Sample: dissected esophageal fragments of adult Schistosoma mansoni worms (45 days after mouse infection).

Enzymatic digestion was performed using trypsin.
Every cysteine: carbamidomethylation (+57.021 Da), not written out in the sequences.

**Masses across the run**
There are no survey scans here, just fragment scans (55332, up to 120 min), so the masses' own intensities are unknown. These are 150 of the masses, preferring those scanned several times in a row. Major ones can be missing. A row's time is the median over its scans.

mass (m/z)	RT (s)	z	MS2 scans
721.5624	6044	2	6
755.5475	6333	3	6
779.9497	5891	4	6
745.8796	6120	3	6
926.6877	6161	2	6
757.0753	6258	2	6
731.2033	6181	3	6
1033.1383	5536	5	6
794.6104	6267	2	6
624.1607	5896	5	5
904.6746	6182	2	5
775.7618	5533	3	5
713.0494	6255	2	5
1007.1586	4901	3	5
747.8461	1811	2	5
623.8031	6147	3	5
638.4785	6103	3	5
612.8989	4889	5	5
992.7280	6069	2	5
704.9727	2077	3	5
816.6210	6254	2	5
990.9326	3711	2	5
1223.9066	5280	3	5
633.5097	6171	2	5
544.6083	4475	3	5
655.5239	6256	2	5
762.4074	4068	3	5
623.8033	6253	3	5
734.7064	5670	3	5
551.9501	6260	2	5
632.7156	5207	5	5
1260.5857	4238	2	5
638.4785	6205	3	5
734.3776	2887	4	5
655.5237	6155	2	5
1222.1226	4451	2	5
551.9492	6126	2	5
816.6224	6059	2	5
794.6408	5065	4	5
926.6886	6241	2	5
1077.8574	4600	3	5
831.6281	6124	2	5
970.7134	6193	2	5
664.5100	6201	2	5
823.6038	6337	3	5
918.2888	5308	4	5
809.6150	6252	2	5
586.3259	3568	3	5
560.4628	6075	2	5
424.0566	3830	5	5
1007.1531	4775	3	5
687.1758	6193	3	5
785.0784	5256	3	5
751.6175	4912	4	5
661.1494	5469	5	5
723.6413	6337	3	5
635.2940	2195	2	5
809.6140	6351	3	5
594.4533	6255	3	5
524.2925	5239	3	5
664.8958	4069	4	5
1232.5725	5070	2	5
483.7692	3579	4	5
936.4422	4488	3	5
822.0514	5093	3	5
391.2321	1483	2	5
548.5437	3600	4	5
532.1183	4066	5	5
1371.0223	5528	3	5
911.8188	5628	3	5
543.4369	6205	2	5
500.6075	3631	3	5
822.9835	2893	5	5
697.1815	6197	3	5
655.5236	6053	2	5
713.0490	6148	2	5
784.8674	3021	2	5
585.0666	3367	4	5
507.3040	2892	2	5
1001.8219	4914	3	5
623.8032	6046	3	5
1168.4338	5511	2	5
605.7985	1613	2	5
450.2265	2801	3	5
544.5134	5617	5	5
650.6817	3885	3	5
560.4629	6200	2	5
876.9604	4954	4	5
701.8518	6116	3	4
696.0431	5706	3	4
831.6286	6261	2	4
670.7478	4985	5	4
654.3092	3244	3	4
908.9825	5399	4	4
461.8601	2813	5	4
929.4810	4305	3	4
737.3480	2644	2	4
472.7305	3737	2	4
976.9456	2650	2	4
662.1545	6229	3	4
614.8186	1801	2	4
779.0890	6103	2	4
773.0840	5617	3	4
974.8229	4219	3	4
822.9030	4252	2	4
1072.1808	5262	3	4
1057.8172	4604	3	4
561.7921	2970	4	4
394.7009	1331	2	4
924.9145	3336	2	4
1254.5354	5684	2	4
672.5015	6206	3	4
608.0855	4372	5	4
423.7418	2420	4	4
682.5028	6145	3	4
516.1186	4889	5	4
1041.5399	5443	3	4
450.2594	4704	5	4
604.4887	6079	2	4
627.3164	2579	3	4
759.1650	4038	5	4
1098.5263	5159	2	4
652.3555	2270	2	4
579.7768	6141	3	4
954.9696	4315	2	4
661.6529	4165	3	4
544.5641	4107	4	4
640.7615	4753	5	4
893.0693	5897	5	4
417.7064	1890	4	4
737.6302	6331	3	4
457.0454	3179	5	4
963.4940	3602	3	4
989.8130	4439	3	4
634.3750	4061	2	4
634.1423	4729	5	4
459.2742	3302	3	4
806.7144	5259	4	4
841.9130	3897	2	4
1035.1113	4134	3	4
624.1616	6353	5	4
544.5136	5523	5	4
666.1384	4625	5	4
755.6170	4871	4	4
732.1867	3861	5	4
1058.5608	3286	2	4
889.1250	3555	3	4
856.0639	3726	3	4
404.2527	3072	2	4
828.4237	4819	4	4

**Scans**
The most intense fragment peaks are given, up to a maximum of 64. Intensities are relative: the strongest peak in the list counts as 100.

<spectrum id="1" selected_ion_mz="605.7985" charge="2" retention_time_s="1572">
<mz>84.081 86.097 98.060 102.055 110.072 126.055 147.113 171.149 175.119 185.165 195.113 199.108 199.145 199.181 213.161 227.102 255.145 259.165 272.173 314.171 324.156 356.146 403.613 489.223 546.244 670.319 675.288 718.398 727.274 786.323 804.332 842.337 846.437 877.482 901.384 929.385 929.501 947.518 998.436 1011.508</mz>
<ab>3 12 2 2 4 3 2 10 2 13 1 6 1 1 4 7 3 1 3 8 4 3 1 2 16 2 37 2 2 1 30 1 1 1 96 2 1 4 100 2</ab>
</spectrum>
What each peak is: immonium L/I (86.10), immonium E (102.06), y1 (175.12), a2 (185.17), PP internal (195.11), PE-CO internal (199.11), b2 (213.16), PE internal (227.10), y2-NH3 (255.15), y2 (272.17), PPE internal (324.16), PEE internal (356.15), y4 (489.22), y5 (546.24), y6 (675.29), y7-H2O (786.32), y7 (804.33), y8 (901.38), y9 (998.44)
First choice: VIPPEEGGCPR
Match probability: 99%
From: Putative crp1/csrp1/crip1 (G4VJG3)

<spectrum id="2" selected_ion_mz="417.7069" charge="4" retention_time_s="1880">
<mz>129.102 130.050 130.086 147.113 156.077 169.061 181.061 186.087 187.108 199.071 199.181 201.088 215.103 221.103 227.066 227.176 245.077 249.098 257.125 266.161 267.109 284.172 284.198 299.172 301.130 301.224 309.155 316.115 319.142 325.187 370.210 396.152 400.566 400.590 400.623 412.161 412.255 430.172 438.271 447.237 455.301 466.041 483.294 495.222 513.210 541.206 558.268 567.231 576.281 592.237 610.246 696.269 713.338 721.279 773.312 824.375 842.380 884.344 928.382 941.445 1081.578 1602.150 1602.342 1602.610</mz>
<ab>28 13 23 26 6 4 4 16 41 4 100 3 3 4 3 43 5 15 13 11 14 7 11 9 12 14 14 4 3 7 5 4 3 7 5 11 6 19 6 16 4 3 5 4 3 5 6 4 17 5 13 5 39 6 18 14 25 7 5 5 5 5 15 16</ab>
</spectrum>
What each peak is: y1-H2O (129.10), y1-NH3 (130.09), y1 (147.11), GQ internal (186.09), DV-CO internal (187.11), a2 (199.18), AE internal (201.09), DV internal (215.10), ED-H2O internal (227.07), b2 (227.18), ED internal (245.08), EH-H2O internal (249.10), GQA internal (257.13), y2-H2O (266.16), EH internal (267.11), y2 (284.17), b3 (284.20), IGQ internal (299.17), YH internal (301.13), AED internal (316.12), IGQA internal (370.21), EHE internal (396.15), HEY-H2O internal (412.16), b4 (412.26), HEY internal (430.17), y3 (447.24), a5 (455.30), b5 (483.29), VEHE internal (495.22), y4-H2O (558.27), HEYH internal (567.23), y4 (576.28), y5 (713.34), y6-H2O (824.38), y6 (842.38), y7 (941.45)
First choice: LIGQAEDVEHEYHK
Match probability: 99%
From: Glutathione S-transferase class-mu 28 kDa isozyme (GST28, P09792)

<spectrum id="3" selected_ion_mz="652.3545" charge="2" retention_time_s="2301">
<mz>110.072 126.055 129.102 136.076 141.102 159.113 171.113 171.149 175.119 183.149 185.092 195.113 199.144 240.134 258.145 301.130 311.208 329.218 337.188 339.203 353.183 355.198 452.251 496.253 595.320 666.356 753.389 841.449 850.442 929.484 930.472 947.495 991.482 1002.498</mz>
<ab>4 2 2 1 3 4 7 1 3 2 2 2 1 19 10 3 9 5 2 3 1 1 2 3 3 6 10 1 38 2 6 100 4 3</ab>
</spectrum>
What each peak is: immonium Y (136.08), b2 (171.11), y1 (175.12), PS internal (185.09), PP internal (195.11), b3-H2O (240.13), b3 (258.15), b4-H2O (339.20), PPSA internal (353.18), PSAV internal (355.20), PPSAV internal (452.25), y4 (496.25), y5 (595.32), y6 (666.36), y7 (753.39), y8 (850.44), y9-H2O (929.48), y9-NH3 (930.47), y9 (947.50)
First choice: LGSVPPSAVGTYR
Match probability: 99%
From: Uncharacterized protein (A0A3Q0KRF9)

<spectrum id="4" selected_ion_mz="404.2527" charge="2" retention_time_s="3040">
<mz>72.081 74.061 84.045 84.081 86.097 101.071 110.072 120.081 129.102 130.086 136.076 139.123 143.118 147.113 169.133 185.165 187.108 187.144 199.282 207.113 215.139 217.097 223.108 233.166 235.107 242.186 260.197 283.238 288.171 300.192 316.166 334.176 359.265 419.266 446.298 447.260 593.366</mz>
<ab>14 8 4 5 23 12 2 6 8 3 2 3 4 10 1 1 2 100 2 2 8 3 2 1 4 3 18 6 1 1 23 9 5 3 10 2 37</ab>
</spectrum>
What each peak is: immonium V (72.08), a1 (74.06), immonium K-NH3 (84.08), immonium L/I (86.10), immonium F (120.08), y1-H2O (129.10), y1-NH3 (130.09), y1 (147.11), SV internal (187.11), a2 (187.14), FS-CO internal (207.11), b2 (215.14), FS-H2O internal (217.10), FS internal (235.11), y2-H2O (242.19), y2 (260.20), SVL internal (300.19), FSV-H2O internal (316.17), FSV internal (334.18), y3 (359.27), y4 (446.30), IFSV internal (447.26), y5 (593.37)
First choice: TIFSVLK
Match probability: 99%
From: UCR_hinge domain-containing protein (G4VT15)

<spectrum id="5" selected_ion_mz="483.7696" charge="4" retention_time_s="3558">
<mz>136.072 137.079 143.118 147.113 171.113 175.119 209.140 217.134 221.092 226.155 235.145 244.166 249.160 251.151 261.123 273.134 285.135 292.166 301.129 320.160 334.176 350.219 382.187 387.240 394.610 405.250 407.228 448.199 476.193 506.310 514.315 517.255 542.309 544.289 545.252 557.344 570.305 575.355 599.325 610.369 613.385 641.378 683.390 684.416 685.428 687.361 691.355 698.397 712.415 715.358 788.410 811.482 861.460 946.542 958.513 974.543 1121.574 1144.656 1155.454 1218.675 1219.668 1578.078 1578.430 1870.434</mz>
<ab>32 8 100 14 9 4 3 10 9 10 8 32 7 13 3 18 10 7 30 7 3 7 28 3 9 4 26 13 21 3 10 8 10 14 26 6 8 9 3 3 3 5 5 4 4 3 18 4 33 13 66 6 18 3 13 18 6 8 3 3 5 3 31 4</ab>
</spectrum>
What each peak is: a2 (143.12), y1 (147.11), b2 (171.11), YG internal (221.09), y2-H2O (226.16), y2 (244.17), LH internal (251.15), YP internal (261.12), HY-CO internal (273.13), FH internal (285.14), YK internal (292.17), HY internal (301.13), VYG internal (320.16), b3 (334.18), LHV internal (350.22), PFH internal (382.19), LYK internal (405.25), y3 (407.23), FHY internal (448.20), YKLH internal (542.31), y4 (544.29), PFHY internal (545.25), b5-H2O (557.34), b5 (575.36), a6 (684.42), y5 (691.36), b6 (712.42), y6 (788.41), b7 (811.48), y8 (958.51), b8 (974.54), y9 (1121.57), b10 (1144.66)
First choice: GLYKLHVYGLPFHYPK
Match probability: 99%
From: 200-kDa GPI-anchored surface glycoprotein (A0A3Q0KCT5)

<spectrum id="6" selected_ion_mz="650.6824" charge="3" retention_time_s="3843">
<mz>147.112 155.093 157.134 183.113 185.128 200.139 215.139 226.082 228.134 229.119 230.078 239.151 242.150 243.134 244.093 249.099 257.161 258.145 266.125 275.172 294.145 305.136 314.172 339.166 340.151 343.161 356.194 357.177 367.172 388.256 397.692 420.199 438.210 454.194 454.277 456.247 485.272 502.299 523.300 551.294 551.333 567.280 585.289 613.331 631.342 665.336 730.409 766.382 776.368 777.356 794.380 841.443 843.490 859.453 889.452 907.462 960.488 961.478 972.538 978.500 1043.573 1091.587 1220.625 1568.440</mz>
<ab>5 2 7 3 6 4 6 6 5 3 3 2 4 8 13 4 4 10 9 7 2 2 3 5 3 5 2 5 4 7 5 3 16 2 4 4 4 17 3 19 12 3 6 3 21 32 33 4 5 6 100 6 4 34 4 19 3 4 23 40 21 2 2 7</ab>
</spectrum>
What each peak is: y1 (147.11), AL-CO internal (157.13), AL internal (185.13), LN-CO internal (200.14), EL-CO internal (215.14), NE-H2O internal (226.08), LN internal (228.13), EV internal (229.12), LQ internal (242.15), EL internal (243.13), NE internal (244.09), b2-NH3 (249.10), y2-H2O (257.16), y2-NH3 (258.15), b2 (266.13), y2 (275.17), ELA internal (314.17), LNE-H2O internal (339.17), VEN internal (343.16), NLQ internal (356.19), LNE internal (357.18), b3 (367.17), y3 (388.26), b7++ (397.69), b4-H2O (420.20), b4 (438.21), VENL internal (456.25), y4-NH3 (485.27), y4 (502.30), a5 (523.30), b5 (551.29), y5-H2O (613.33), y5 (631.34), b6 (665.34), y6 (730.41), a7 (766.38), b7-H2O (776.37), b7-NH3 (777.36), b7 (794.38), y7-H2O (841.44), y7 (859.45), b8-H2O (889.45), b8 (907.46), b9-H2O (960.49), b9-NH3 (961.48), y8 (972.54), b9 (978.50), y9 (1043.57), b10 (1091.59), b11 (1220.63)
First choice: HQTALNELALEVENLQK
Match probability: 99%
From: Paramyosin (P06198)

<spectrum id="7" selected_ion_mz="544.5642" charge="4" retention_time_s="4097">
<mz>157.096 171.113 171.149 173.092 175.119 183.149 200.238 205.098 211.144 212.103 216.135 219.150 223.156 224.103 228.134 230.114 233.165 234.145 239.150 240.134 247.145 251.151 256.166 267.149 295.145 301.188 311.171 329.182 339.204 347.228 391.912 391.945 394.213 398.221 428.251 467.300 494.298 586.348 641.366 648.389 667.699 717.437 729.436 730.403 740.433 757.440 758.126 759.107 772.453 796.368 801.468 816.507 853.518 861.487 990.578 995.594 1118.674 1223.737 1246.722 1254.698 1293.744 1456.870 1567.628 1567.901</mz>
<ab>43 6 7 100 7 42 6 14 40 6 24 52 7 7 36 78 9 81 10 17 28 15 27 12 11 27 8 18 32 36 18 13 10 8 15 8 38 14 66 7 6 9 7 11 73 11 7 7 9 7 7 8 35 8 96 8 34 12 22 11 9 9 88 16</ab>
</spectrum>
What each peak is: GV internal (157.10), b2 (173.09), PI-CO internal (183.15), FG internal (205.10), PI internal (211.14), b3-H2O (212.10), y2-H2O (216.14), VF-CO internal (219.15), HI-CO internal (223.16), AGV internal (228.13), b3 (230.11), y2 (234.15), VF internal (247.15), HI internal (251.15), GVV internal (256.17), FF-CO internal (267.15), FF internal (295.15), a4 (301.19), b4-H2O (311.17), b4 (329.18), PIQ internal (339.20), y3 (347.23), VFF internal (394.21), b5 (428.25), PIQK internal (467.30), y4 (494.30), y5 (641.37), PIQKHI internal (717.44), y6 (740.43), y13++ (772.45), y7 (853.52), y8 (990.58), y9 (1118.67), y10 (1246.72), y12 (1456.87)
First choice: TAGVVFGSPIQKHIVFFLSK
Match probability: 99%
From: Protein disulfide-isomerase (G4LYC3)

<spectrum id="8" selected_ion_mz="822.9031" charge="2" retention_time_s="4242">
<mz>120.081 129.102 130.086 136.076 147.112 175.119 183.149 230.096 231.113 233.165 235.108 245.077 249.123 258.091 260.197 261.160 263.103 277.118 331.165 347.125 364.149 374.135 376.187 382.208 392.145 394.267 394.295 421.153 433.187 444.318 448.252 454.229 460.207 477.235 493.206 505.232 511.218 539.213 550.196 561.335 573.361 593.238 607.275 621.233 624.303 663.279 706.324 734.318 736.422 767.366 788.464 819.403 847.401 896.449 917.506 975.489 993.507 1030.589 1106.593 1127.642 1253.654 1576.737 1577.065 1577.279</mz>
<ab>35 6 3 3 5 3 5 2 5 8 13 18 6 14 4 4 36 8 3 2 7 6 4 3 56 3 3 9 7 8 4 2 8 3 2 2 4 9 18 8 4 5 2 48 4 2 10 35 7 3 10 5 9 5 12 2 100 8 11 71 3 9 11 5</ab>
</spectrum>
What each peak is: immonium F (120.08), y1-H2O (129.10), y1-NH3 (130.09), immonium Y (136.08), y1 (147.11), PC-CO internal (230.10), FL-CO internal (233.17), a2 (235.11), DE internal (245.08), EF-CO internal (249.12), PC internal (258.09), y2 (260.20), FL internal (261.16), b2 (263.10), EF internal (277.12), a3 (364.15), b3-H2O (374.14), b3 (392.15), PCY internal (421.15), y4 (444.32), YEAI internal (477.24), DEFL internal (505.23), a4 (511.22), b4 (539.21), PCYE internal (550.20), y5 (573.36), PCYEA internal (621.23), PCYEAI internal (734.32), y6 (736.42), y7 (896.45), y8-H2O (975.49), y8 (993.51), y9 (1106.59), y10 (1253.65)
First choice: FDEFLPCYEAILK
Match probability: 99%
From: Putative myosin light chain 1 (A0A3Q0KF84)

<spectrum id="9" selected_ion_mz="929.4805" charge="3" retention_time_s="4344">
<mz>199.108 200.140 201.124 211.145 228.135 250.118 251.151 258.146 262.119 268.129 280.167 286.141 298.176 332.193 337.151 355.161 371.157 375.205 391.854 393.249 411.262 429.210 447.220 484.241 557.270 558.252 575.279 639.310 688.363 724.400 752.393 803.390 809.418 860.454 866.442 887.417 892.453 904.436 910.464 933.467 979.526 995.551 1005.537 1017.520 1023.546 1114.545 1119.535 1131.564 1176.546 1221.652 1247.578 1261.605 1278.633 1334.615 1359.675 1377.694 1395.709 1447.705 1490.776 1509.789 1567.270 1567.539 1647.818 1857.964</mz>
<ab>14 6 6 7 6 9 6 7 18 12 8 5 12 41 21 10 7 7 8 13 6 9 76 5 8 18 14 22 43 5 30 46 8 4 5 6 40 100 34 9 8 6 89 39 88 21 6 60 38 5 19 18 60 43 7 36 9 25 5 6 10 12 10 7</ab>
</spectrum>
What each peak is: PT internal (199.11), NL-CO internal (200.14), SL internal (201.12), LP internal (211.15), NL internal (228.14), IH internal (251.15), y2-NH3 (258.15), FN internal (262.12), PTS-H2O internal (268.13), PTS internal (286.14), y3 (332.19), b4-H2O (371.16), LFN internal (375.21), y4-H2O (429.21), y4 (447.22), b5-H2O (484.24), y5-NH3 (558.25), y5 (575.28), b6 (639.31), y6 (688.36), a7 (724.40), b7 (752.39), y7 (803.39), b8 (809.42), y8-NH3 (887.42), b9-H2O (892.45), y8 (904.44), b9 (910.46), a10 (995.55), b10-H2O (1005.54), y9 (1017.52), b10 (1023.55), y10-NH3 (1114.55), y10 (1131.56), b12 (1221.65), y11-NH3 (1261.61), y11 (1278.63), b14-H2O (1377.69), b14 (1395.71), b15-H2O (1490.78)
First choice: ADTTIHLGTLPTSSLFNLTDLQN(deam)GQK
Match probability: 99%
From: LLGL domain-containing protein (A0A5K4FD99)

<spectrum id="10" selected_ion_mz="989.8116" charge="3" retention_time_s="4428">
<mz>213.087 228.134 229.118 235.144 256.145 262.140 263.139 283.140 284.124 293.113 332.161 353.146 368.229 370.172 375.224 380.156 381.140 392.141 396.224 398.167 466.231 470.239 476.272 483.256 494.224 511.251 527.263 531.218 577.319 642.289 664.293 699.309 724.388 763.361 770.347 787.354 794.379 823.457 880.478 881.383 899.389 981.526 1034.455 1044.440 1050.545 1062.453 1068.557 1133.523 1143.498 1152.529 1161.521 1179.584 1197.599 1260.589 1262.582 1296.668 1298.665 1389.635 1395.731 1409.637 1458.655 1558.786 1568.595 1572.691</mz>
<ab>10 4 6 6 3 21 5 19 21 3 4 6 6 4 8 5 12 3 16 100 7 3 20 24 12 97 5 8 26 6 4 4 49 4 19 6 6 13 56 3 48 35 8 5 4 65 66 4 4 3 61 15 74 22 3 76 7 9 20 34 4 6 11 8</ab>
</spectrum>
What each peak is: b2 (213.09), NI internal (228.13), VE internal (229.12), YV-CO internal (235.14), y2 (262.14), YV internal (263.14), PAN internal (283.14), b3 (284.12), EY internal (293.11), a4 (370.17), y3 (375.22), b4-H2O (380.16), b4-NH3 (381.14), PANI internal (396.22), b4 (398.17), y4 (476.27), a5 (483.26), b5-NH3 (494.22), b5 (511.25), PWDK internal (527.26), y5 (577.32), PWDKD internal (642.29), PWDKDG internal (699.31), y6 (724.39), b7 (794.38), y7 (823.46), y8 (880.48), y9 (981.53), y10-H2O (1050.55), y10 (1068.56), b10 (1152.53), y11-H2O (1179.58), y11 (1197.60), b12-H2O (1262.58), y12 (1296.67), y13 (1395.73), b13 (1409.64), b14 (1572.69)
First choice: DPANIPWDKDGAEYVVESTGVFTTIDK
Match probability: 99%
From: Glyceraldehyde-3-phosphate dehydrogenase (P20287)

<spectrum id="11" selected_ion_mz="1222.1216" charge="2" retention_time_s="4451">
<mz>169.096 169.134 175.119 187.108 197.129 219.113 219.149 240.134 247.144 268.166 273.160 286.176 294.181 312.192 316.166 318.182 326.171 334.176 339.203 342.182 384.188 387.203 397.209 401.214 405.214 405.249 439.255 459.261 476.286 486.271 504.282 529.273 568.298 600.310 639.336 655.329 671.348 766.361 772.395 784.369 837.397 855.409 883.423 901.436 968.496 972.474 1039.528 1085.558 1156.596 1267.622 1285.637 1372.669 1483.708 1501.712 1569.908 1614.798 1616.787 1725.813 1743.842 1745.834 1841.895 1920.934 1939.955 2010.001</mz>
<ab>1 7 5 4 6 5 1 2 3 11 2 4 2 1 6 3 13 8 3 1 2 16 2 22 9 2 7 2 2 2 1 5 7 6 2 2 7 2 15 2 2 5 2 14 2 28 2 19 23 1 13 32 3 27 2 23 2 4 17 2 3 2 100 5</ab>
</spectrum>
What each peak is: b2-H2O (169.10), PV-CO internal (169.13), y1 (175.12), b2 (187.11), PV internal (197.13), FA internal (219.11), VF-CO internal (219.15), VF internal (247.14), b3-H2O (268.17), b3 (286.18), FAP internal (316.17), VFA internal (318.18), PVE internal (326.17), SVF internal (334.18), y3-NH3 (384.19), APVE internal (397.21), y3 (401.21), SVFA internal (405.21), PVEL internal (439.26), a5 (476.29), b5-H2O (486.27), b5 (504.28), y4 (529.27), PVELE internal (568.30), y5 (600.31), PVELES internal (655.33), y6 (671.35), y7 (772.40), y8-H2O (883.42), y8 (901.44), y9 (972.47), y10 (1085.56), y11 (1156.60), y12-H2O (1267.62), y12 (1285.64), y13 (1372.67), y14-H2O (1483.71), y14 (1501.71), y15 (1614.80), y16 (1743.84), y18 (1939.96)
First choice: VSVFAPVELESEALAETAAQPER
Match probability: 99%
From: ZU5 domain-containing protein (A0A5K4FE98)

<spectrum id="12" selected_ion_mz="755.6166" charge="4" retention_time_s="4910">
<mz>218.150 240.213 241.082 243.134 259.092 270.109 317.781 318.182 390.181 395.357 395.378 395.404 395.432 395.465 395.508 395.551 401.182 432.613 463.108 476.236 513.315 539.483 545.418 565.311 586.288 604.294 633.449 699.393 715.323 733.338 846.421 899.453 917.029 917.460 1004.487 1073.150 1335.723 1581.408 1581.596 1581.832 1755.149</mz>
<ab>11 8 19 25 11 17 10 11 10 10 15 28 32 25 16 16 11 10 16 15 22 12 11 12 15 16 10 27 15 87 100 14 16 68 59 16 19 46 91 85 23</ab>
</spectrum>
What each peak is: y2 (218.15), y4 (476.24), y5-H2O (586.29), y5 (604.29), y6-H2O (715.32), y6 (733.34), y7 (846.42), y8-H2O (899.45), y8 (917.46), y9 (1004.49)
First choice: RLEM(ox)EKEELQAALEEAESALEQEEAK
Match probability: 90%
From: Paramyosin (A0A3Q0KIP4)

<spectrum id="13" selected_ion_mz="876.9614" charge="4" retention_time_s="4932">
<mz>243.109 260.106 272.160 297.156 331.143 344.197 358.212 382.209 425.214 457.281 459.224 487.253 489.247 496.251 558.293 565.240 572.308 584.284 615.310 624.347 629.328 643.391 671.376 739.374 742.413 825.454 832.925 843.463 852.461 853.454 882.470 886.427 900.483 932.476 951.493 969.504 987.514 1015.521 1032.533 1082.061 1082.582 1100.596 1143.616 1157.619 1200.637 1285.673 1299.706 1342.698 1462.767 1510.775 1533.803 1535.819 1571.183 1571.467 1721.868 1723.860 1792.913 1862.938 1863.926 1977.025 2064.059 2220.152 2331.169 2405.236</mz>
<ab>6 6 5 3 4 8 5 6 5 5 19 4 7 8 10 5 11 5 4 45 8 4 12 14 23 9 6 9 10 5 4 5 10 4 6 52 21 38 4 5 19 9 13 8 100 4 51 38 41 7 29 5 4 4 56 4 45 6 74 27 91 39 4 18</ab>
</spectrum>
What each peak is: GQG internal (243.11), AGM internal (260.11), VAT internal (272.16), AAGM internal (331.14), PFV internal (344.20), b3 (358.21), y3 (425.21), b4 (457.28), PFVD internal (459.22), y4 (496.25), PFVDV internal (558.29), b5 (572.31), y5 (624.35), PFVDVA internal (629.33), b6 (671.38), y6 (739.37), b7 (742.41), b8-H2O (825.45), y14++ (832.93), b8 (843.46), y7 (852.46), b9-H2O (882.47), b9 (900.48), y17++ (932.48), b10-H2O (969.50), b10 (987.51), y8 (1015.52), y19++ (1032.53), y20++ (1082.06), b11-H2O (1082.58), b11 (1100.60), y9 (1143.62), b12 (1157.62), y10 (1200.64), b13 (1285.67), y11 (1299.71), b14 (1342.70), y12 (1462.77), y13 (1533.80), y15 (1721.87), y16 (1792.91), y17 (1863.93), y18 (1977.03), y19 (2064.06), y21 (2220.15), y22-NH3 (2331.17), y23 (2405.24)
First choice: LPFVDVATGSLGQGVSIAAGMAYVGKYIDKASYR
Match probability: 99%
From: transketolase (A0A5K4F1T0)

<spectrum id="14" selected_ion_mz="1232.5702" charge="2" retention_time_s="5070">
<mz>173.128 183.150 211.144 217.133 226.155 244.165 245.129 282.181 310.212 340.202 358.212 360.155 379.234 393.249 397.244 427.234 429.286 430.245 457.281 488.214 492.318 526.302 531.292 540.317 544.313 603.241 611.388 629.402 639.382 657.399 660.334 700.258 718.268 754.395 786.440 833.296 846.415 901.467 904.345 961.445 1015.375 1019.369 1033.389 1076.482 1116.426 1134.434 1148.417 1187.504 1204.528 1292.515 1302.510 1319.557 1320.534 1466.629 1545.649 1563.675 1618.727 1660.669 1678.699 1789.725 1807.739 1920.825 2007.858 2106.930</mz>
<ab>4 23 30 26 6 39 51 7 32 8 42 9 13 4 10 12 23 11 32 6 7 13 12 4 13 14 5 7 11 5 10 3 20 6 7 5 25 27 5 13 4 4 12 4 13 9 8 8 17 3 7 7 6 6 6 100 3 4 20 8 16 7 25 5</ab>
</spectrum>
What each peak is: PI-CO internal (183.15), PI internal (211.14), a2 (217.13), y2-H2O (226.16), y2 (244.17), b2 (245.13), PIV internal (310.21), b3-H2O (340.20), b3 (358.21), DPF internal (360.16), PIVS internal (397.24), a4 (429.29), y3 (430.25), b4 (457.28), PFDQ internal (488.21), b5-H2O (526.30), y4 (531.29), b5 (544.31), PFDQD internal (603.24), a6 (629.40), b6-H2O (639.38), b6 (657.40), y5 (660.33), PFDQDD internal (718.27), b7 (786.44), y6 (846.42), b8 (901.47), y7 (961.45), y9-NH3 (1187.50), y9 (1204.53), y10 (1319.56), y11 (1466.63), y12 (1563.68), b14 (1618.73), y13 (1678.70), y14-H2O (1789.73), y14 (1807.74), y15 (1920.83), y16 (2007.86), y17 (2106.93)
First choice: FPIVSIEDPFDQDDWETWPK
Match probability: 99%
From: Enolase (ENO, Q27877)

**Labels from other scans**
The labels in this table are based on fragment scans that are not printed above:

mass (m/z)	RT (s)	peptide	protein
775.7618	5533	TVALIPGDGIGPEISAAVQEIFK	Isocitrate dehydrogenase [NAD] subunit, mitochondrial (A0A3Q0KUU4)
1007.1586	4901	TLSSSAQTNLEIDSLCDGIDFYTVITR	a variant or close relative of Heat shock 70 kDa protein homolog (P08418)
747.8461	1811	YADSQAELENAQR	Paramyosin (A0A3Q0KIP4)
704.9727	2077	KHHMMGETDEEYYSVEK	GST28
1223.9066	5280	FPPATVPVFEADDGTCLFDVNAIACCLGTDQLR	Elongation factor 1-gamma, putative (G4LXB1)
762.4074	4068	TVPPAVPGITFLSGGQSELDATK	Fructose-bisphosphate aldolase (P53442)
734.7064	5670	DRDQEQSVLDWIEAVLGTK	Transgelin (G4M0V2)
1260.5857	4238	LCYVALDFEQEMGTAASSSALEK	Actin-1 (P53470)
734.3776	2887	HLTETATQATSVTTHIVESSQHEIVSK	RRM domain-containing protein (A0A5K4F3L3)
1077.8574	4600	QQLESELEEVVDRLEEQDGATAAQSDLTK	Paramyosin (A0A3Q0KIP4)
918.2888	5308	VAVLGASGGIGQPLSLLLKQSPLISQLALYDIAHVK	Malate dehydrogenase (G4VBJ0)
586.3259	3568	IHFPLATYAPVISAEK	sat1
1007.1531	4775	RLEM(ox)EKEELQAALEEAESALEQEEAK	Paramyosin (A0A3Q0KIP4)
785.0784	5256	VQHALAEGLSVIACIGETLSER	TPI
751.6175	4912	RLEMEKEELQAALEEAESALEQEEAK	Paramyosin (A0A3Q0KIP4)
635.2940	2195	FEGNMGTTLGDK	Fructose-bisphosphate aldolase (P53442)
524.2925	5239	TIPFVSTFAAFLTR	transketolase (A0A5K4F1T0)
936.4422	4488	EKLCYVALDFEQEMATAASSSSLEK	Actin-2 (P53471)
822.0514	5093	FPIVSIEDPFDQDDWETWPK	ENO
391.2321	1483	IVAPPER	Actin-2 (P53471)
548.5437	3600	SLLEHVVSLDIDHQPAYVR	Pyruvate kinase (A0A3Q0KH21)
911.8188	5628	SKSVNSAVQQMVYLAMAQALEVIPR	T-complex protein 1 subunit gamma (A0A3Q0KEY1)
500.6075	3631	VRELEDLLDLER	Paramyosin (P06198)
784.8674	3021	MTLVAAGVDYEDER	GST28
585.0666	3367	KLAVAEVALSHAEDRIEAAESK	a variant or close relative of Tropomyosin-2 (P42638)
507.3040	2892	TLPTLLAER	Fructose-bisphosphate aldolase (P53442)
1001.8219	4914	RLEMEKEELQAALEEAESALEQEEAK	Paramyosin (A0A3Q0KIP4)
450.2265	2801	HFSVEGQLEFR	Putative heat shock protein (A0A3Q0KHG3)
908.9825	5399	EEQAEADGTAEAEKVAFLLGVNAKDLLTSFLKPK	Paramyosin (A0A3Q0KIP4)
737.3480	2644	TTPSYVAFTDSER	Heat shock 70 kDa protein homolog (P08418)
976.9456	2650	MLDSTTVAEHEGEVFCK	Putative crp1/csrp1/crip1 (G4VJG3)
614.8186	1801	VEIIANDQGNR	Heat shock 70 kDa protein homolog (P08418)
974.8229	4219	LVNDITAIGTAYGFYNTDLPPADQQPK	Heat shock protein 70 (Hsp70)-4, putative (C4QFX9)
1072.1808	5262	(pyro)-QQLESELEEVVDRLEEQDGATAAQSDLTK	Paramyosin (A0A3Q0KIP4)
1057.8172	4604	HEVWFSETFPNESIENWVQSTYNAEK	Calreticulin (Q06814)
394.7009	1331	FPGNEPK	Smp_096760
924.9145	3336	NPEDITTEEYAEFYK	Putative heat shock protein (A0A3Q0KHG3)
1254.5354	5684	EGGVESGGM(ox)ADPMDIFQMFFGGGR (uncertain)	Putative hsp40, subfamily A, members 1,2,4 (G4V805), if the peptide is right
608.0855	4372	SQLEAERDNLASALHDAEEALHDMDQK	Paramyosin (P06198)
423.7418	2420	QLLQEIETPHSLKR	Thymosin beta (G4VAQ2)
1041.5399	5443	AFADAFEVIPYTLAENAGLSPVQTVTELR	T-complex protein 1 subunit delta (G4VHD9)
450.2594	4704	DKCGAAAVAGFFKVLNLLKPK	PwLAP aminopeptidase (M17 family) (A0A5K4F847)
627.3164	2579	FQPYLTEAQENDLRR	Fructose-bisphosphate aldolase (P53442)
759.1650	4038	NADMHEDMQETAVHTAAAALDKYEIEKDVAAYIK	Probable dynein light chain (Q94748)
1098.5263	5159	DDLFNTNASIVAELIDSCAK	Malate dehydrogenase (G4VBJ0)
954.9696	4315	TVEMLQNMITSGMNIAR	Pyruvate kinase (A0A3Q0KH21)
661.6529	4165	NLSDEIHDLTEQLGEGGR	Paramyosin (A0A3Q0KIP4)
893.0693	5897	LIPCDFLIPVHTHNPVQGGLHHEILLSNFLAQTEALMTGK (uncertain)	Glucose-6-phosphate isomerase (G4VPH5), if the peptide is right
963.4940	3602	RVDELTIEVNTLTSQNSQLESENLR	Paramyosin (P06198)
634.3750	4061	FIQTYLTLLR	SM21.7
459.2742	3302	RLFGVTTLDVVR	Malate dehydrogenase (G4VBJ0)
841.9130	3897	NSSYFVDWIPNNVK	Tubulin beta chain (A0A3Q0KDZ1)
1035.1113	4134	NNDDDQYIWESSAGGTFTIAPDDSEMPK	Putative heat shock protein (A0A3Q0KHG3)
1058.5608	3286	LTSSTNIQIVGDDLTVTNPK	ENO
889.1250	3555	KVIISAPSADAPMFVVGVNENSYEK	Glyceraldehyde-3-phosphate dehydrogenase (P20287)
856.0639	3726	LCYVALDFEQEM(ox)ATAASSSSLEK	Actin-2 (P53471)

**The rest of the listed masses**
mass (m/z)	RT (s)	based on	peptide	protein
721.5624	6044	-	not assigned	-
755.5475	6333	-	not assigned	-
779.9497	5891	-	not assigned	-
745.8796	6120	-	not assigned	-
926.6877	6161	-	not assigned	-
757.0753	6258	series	likely a PEG-type polymer or detergent, one of a series 44.026 Da apart in neutral mass	-
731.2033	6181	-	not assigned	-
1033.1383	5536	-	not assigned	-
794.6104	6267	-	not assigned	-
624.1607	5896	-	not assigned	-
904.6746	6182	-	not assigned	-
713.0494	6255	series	likely a PEG-type polymer or detergent, one of a series 44.026 Da apart in neutral mass	-
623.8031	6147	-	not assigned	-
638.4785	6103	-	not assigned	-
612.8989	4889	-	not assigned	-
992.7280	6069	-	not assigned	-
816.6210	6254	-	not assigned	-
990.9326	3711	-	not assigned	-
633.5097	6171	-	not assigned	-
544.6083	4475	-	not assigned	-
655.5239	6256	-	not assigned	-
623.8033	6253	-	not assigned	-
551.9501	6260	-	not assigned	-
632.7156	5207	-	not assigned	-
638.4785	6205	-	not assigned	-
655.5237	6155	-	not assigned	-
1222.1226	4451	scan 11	VSVFAPVELESEALAETAAQPER	ZU5 domain-containing protein (A0A5K4FE98)
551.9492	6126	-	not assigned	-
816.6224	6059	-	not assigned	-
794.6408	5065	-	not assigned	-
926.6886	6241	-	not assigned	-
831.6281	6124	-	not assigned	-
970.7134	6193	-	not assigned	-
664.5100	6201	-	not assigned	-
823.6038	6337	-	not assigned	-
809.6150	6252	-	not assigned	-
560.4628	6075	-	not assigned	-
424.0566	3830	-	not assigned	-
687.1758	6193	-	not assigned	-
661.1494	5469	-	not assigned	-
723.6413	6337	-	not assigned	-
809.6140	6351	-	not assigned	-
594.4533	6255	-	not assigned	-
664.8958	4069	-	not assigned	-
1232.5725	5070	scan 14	FPIVSIEDPFDQDDWETWPK	ENO
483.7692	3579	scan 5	GLYKLHVYGLPFHYPK	200-kDa GPI-anchored surface glycoprotein (A0A3Q0KCT5)
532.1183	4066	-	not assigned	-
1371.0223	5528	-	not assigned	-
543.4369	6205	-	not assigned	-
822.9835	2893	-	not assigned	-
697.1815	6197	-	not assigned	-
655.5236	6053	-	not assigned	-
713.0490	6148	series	likely a PEG-type polymer or detergent, one of a series 44.026 Da apart in neutral mass	-
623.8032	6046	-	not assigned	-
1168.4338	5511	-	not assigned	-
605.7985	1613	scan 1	VIPPEEGGCPR	Putative crp1/csrp1/crip1 (G4VJG3)
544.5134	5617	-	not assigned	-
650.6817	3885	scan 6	HQTALNELALEVENLQK	Paramyosin (P06198)
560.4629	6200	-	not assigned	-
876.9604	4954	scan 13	LPFVDVATGSLGQGVSIAAGMAYVGKYIDKASYR	transketolase (A0A5K4F1T0)
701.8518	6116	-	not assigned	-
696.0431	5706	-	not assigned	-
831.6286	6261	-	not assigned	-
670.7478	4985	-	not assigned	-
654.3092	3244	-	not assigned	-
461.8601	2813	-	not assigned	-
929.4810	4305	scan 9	ADTTIHLGTLPTSSLFNLTDLQN(deam)GQK	LLGL domain-containing protein (A0A5K4FD99)
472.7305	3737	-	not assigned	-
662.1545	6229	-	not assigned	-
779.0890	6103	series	likely a PEG-type polymer or detergent, one of a series 44.026 Da apart in neutral mass	-
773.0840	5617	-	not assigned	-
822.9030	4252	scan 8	FDEFLPCYEAILK	Putative myosin light chain 1 (A0A3Q0KF84)
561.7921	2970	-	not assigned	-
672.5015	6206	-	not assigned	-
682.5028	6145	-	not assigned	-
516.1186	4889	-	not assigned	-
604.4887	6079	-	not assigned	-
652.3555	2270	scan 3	LGSVPPSAVGTYR	Uncharacterized protein (A0A3Q0KRF9)
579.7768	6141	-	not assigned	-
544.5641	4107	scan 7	TAGVVFGSPIQKHIVFFLSK	Protein disulfide-isomerase (G4LYC3)
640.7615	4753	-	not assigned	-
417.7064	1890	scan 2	LIGQAEDVEHEYHK	GST28
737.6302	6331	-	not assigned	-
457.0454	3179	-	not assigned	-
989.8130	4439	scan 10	DPANIPWDKDGAEYVVESTGVFTTIDK	Glyceraldehyde-3-phosphate dehydrogenase (P20287)
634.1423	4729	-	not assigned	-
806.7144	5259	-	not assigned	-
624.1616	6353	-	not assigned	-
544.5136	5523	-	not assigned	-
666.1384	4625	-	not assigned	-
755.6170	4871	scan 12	RLEM(ox)EKEELQAALEEAESALEQEEAK	Paramyosin (A0A3Q0KIP4)
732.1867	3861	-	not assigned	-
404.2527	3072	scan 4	TIFSVLK	UCR_hinge domain-containing protein (G4VT15)
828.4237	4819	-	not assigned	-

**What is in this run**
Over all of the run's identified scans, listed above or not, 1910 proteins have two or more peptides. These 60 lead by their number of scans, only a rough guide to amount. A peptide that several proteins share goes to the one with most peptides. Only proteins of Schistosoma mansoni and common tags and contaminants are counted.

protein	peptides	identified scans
Paramyosin (A0A3Q0KIP4)	204	689
Actin-2 (P53471)	57	505
Basement membrane-specific heparan sulfate proteoglycan core protein (A0A5K4F322)	293	495
non-specific serine/threonine protein kinase (A0A5K4ELN3)	267	371
Paramyosin (P06198)	97	334
Spectrin alpha chain (A0A5K4F8H0)	159	241
Filamin (A0A3Q0KB95)	127	208
Titin (A0A5K4F423)	166	196
Tubulin beta chain (A0A3Q0KDZ1)	44	195
Putative heat shock protein (A0A3Q0KHG3)	59	188
Heat shock 70 kDa protein homolog (P08418)	55	182
200-kDa GPI-anchored surface glycoprotein (A0A3Q0KCT5)	82	180
Glyceraldehyde-3-phosphate dehydrogenase (P20287)	38	179
Enolase (ENO, Q27877)	41	173
Spectrin beta chain (A0A3Q0KNV9)	100	172
Fructose-bisphosphate aldolase (P53442)	37	172
Paramyosin (A0A3Q0KFC9)	94	149
Pyruvate kinase (A0A3Q0KH21)	45	142
Nesprin-1 (A0A5K4FED1)	114	134
Elongation factor 1-alpha (G4VAD2)	36	132
Calcium-transporting ATPase (A0A5K4EN06)	54	126
Alpha-1,4 glucan phosphorylase (A0A3Q0KNL7)	48	120
Erythrocyte membrane protein, putative (A0A5K4F7L8)	65	117
Taurocyamine kinase (Smp_194770, P16641)	54	117
Glutathione S-transferase class-mu 28 kDa isozyme (GST28, P09792)	22	114
LLGL domain-containing protein (A0A5K4FD99)	54	110
Tropomyosin-2 (P42638)	42	110
Heat shock protein HSP60, putative (A0A3Q0KC41)	41	107
Fer-1-related (A0A5K4EP01)	78	98
Calpain (P27730)	47	97
14-3-3 protein homolog 1 (Q26540)	35	96
Dynein heavy chain, cytoplasmic (A0A3Q0KQP0)	81	95
Phosphoglycerate kinase (PGK, P41759)	33	95
Putative talin (G4V654)	69	94
Malate dehydrogenase (G4VBJ0)	22	92
Heat shock protein 70 (Hsp70)-4, putative (C4QFX9)	45	91
Aldehyde dehydrogenase,putative (G4LWI3)	31	88
Tubulin alpha chain (sat1, Q26595)	28	88
Basement membrane-specific heparan sulfate proteoglycan core protein (A0A5K4FGK9)	63	86
transketolase (A0A5K4F1T0)	39	85
Major vault protein (A0A5K4F4G0)	51	84
vesicle-fusing ATPase (G4M0P7)	47	84
TROVE domain-containing protein (A0A5K4F375)	58	83
HATPase_c domain-containing protein (A0A5K4FAB9)	56	83
Tropomyosin-1 (P42637)	29	83
Calreticulin (Q06814)	36	80
Calcium-transporting ATPase (A0A5K4F3X6)	44	79
Putative ankyrin 2,3/unc44 (A0A3Q0KP19)	52	78
LTD domain-containing protein (A0A5K4FFR4)	46	78
Tr-type G domain-containing protein (A0A5K4F8X9)	47	75
Tyrosinase_Cu-bd domain-containing protein (A0A5K4F665)	52	74
Sodium/potassium-transporting ATPase subunit alpha (A0A3Q0KLP2)	41	74
Putative myosin light chain 1 (A0A3Q0KF84)	23	74
Putative gelsolin (G4VIJ1)	33	73
SmIrV1 protein (Q04702)	40	72
Calponin (A0A3Q0KL35)	22	72
Putative heat shock protein 70 (Hsp70) (G4V910)	31	70
Major egg antigen (P12812)	25	70
Egf-like domain protein (A0A5K4ESR8)	49	69
DUF4139 domain-containing protein (A0A5K4ENJ7)	46	69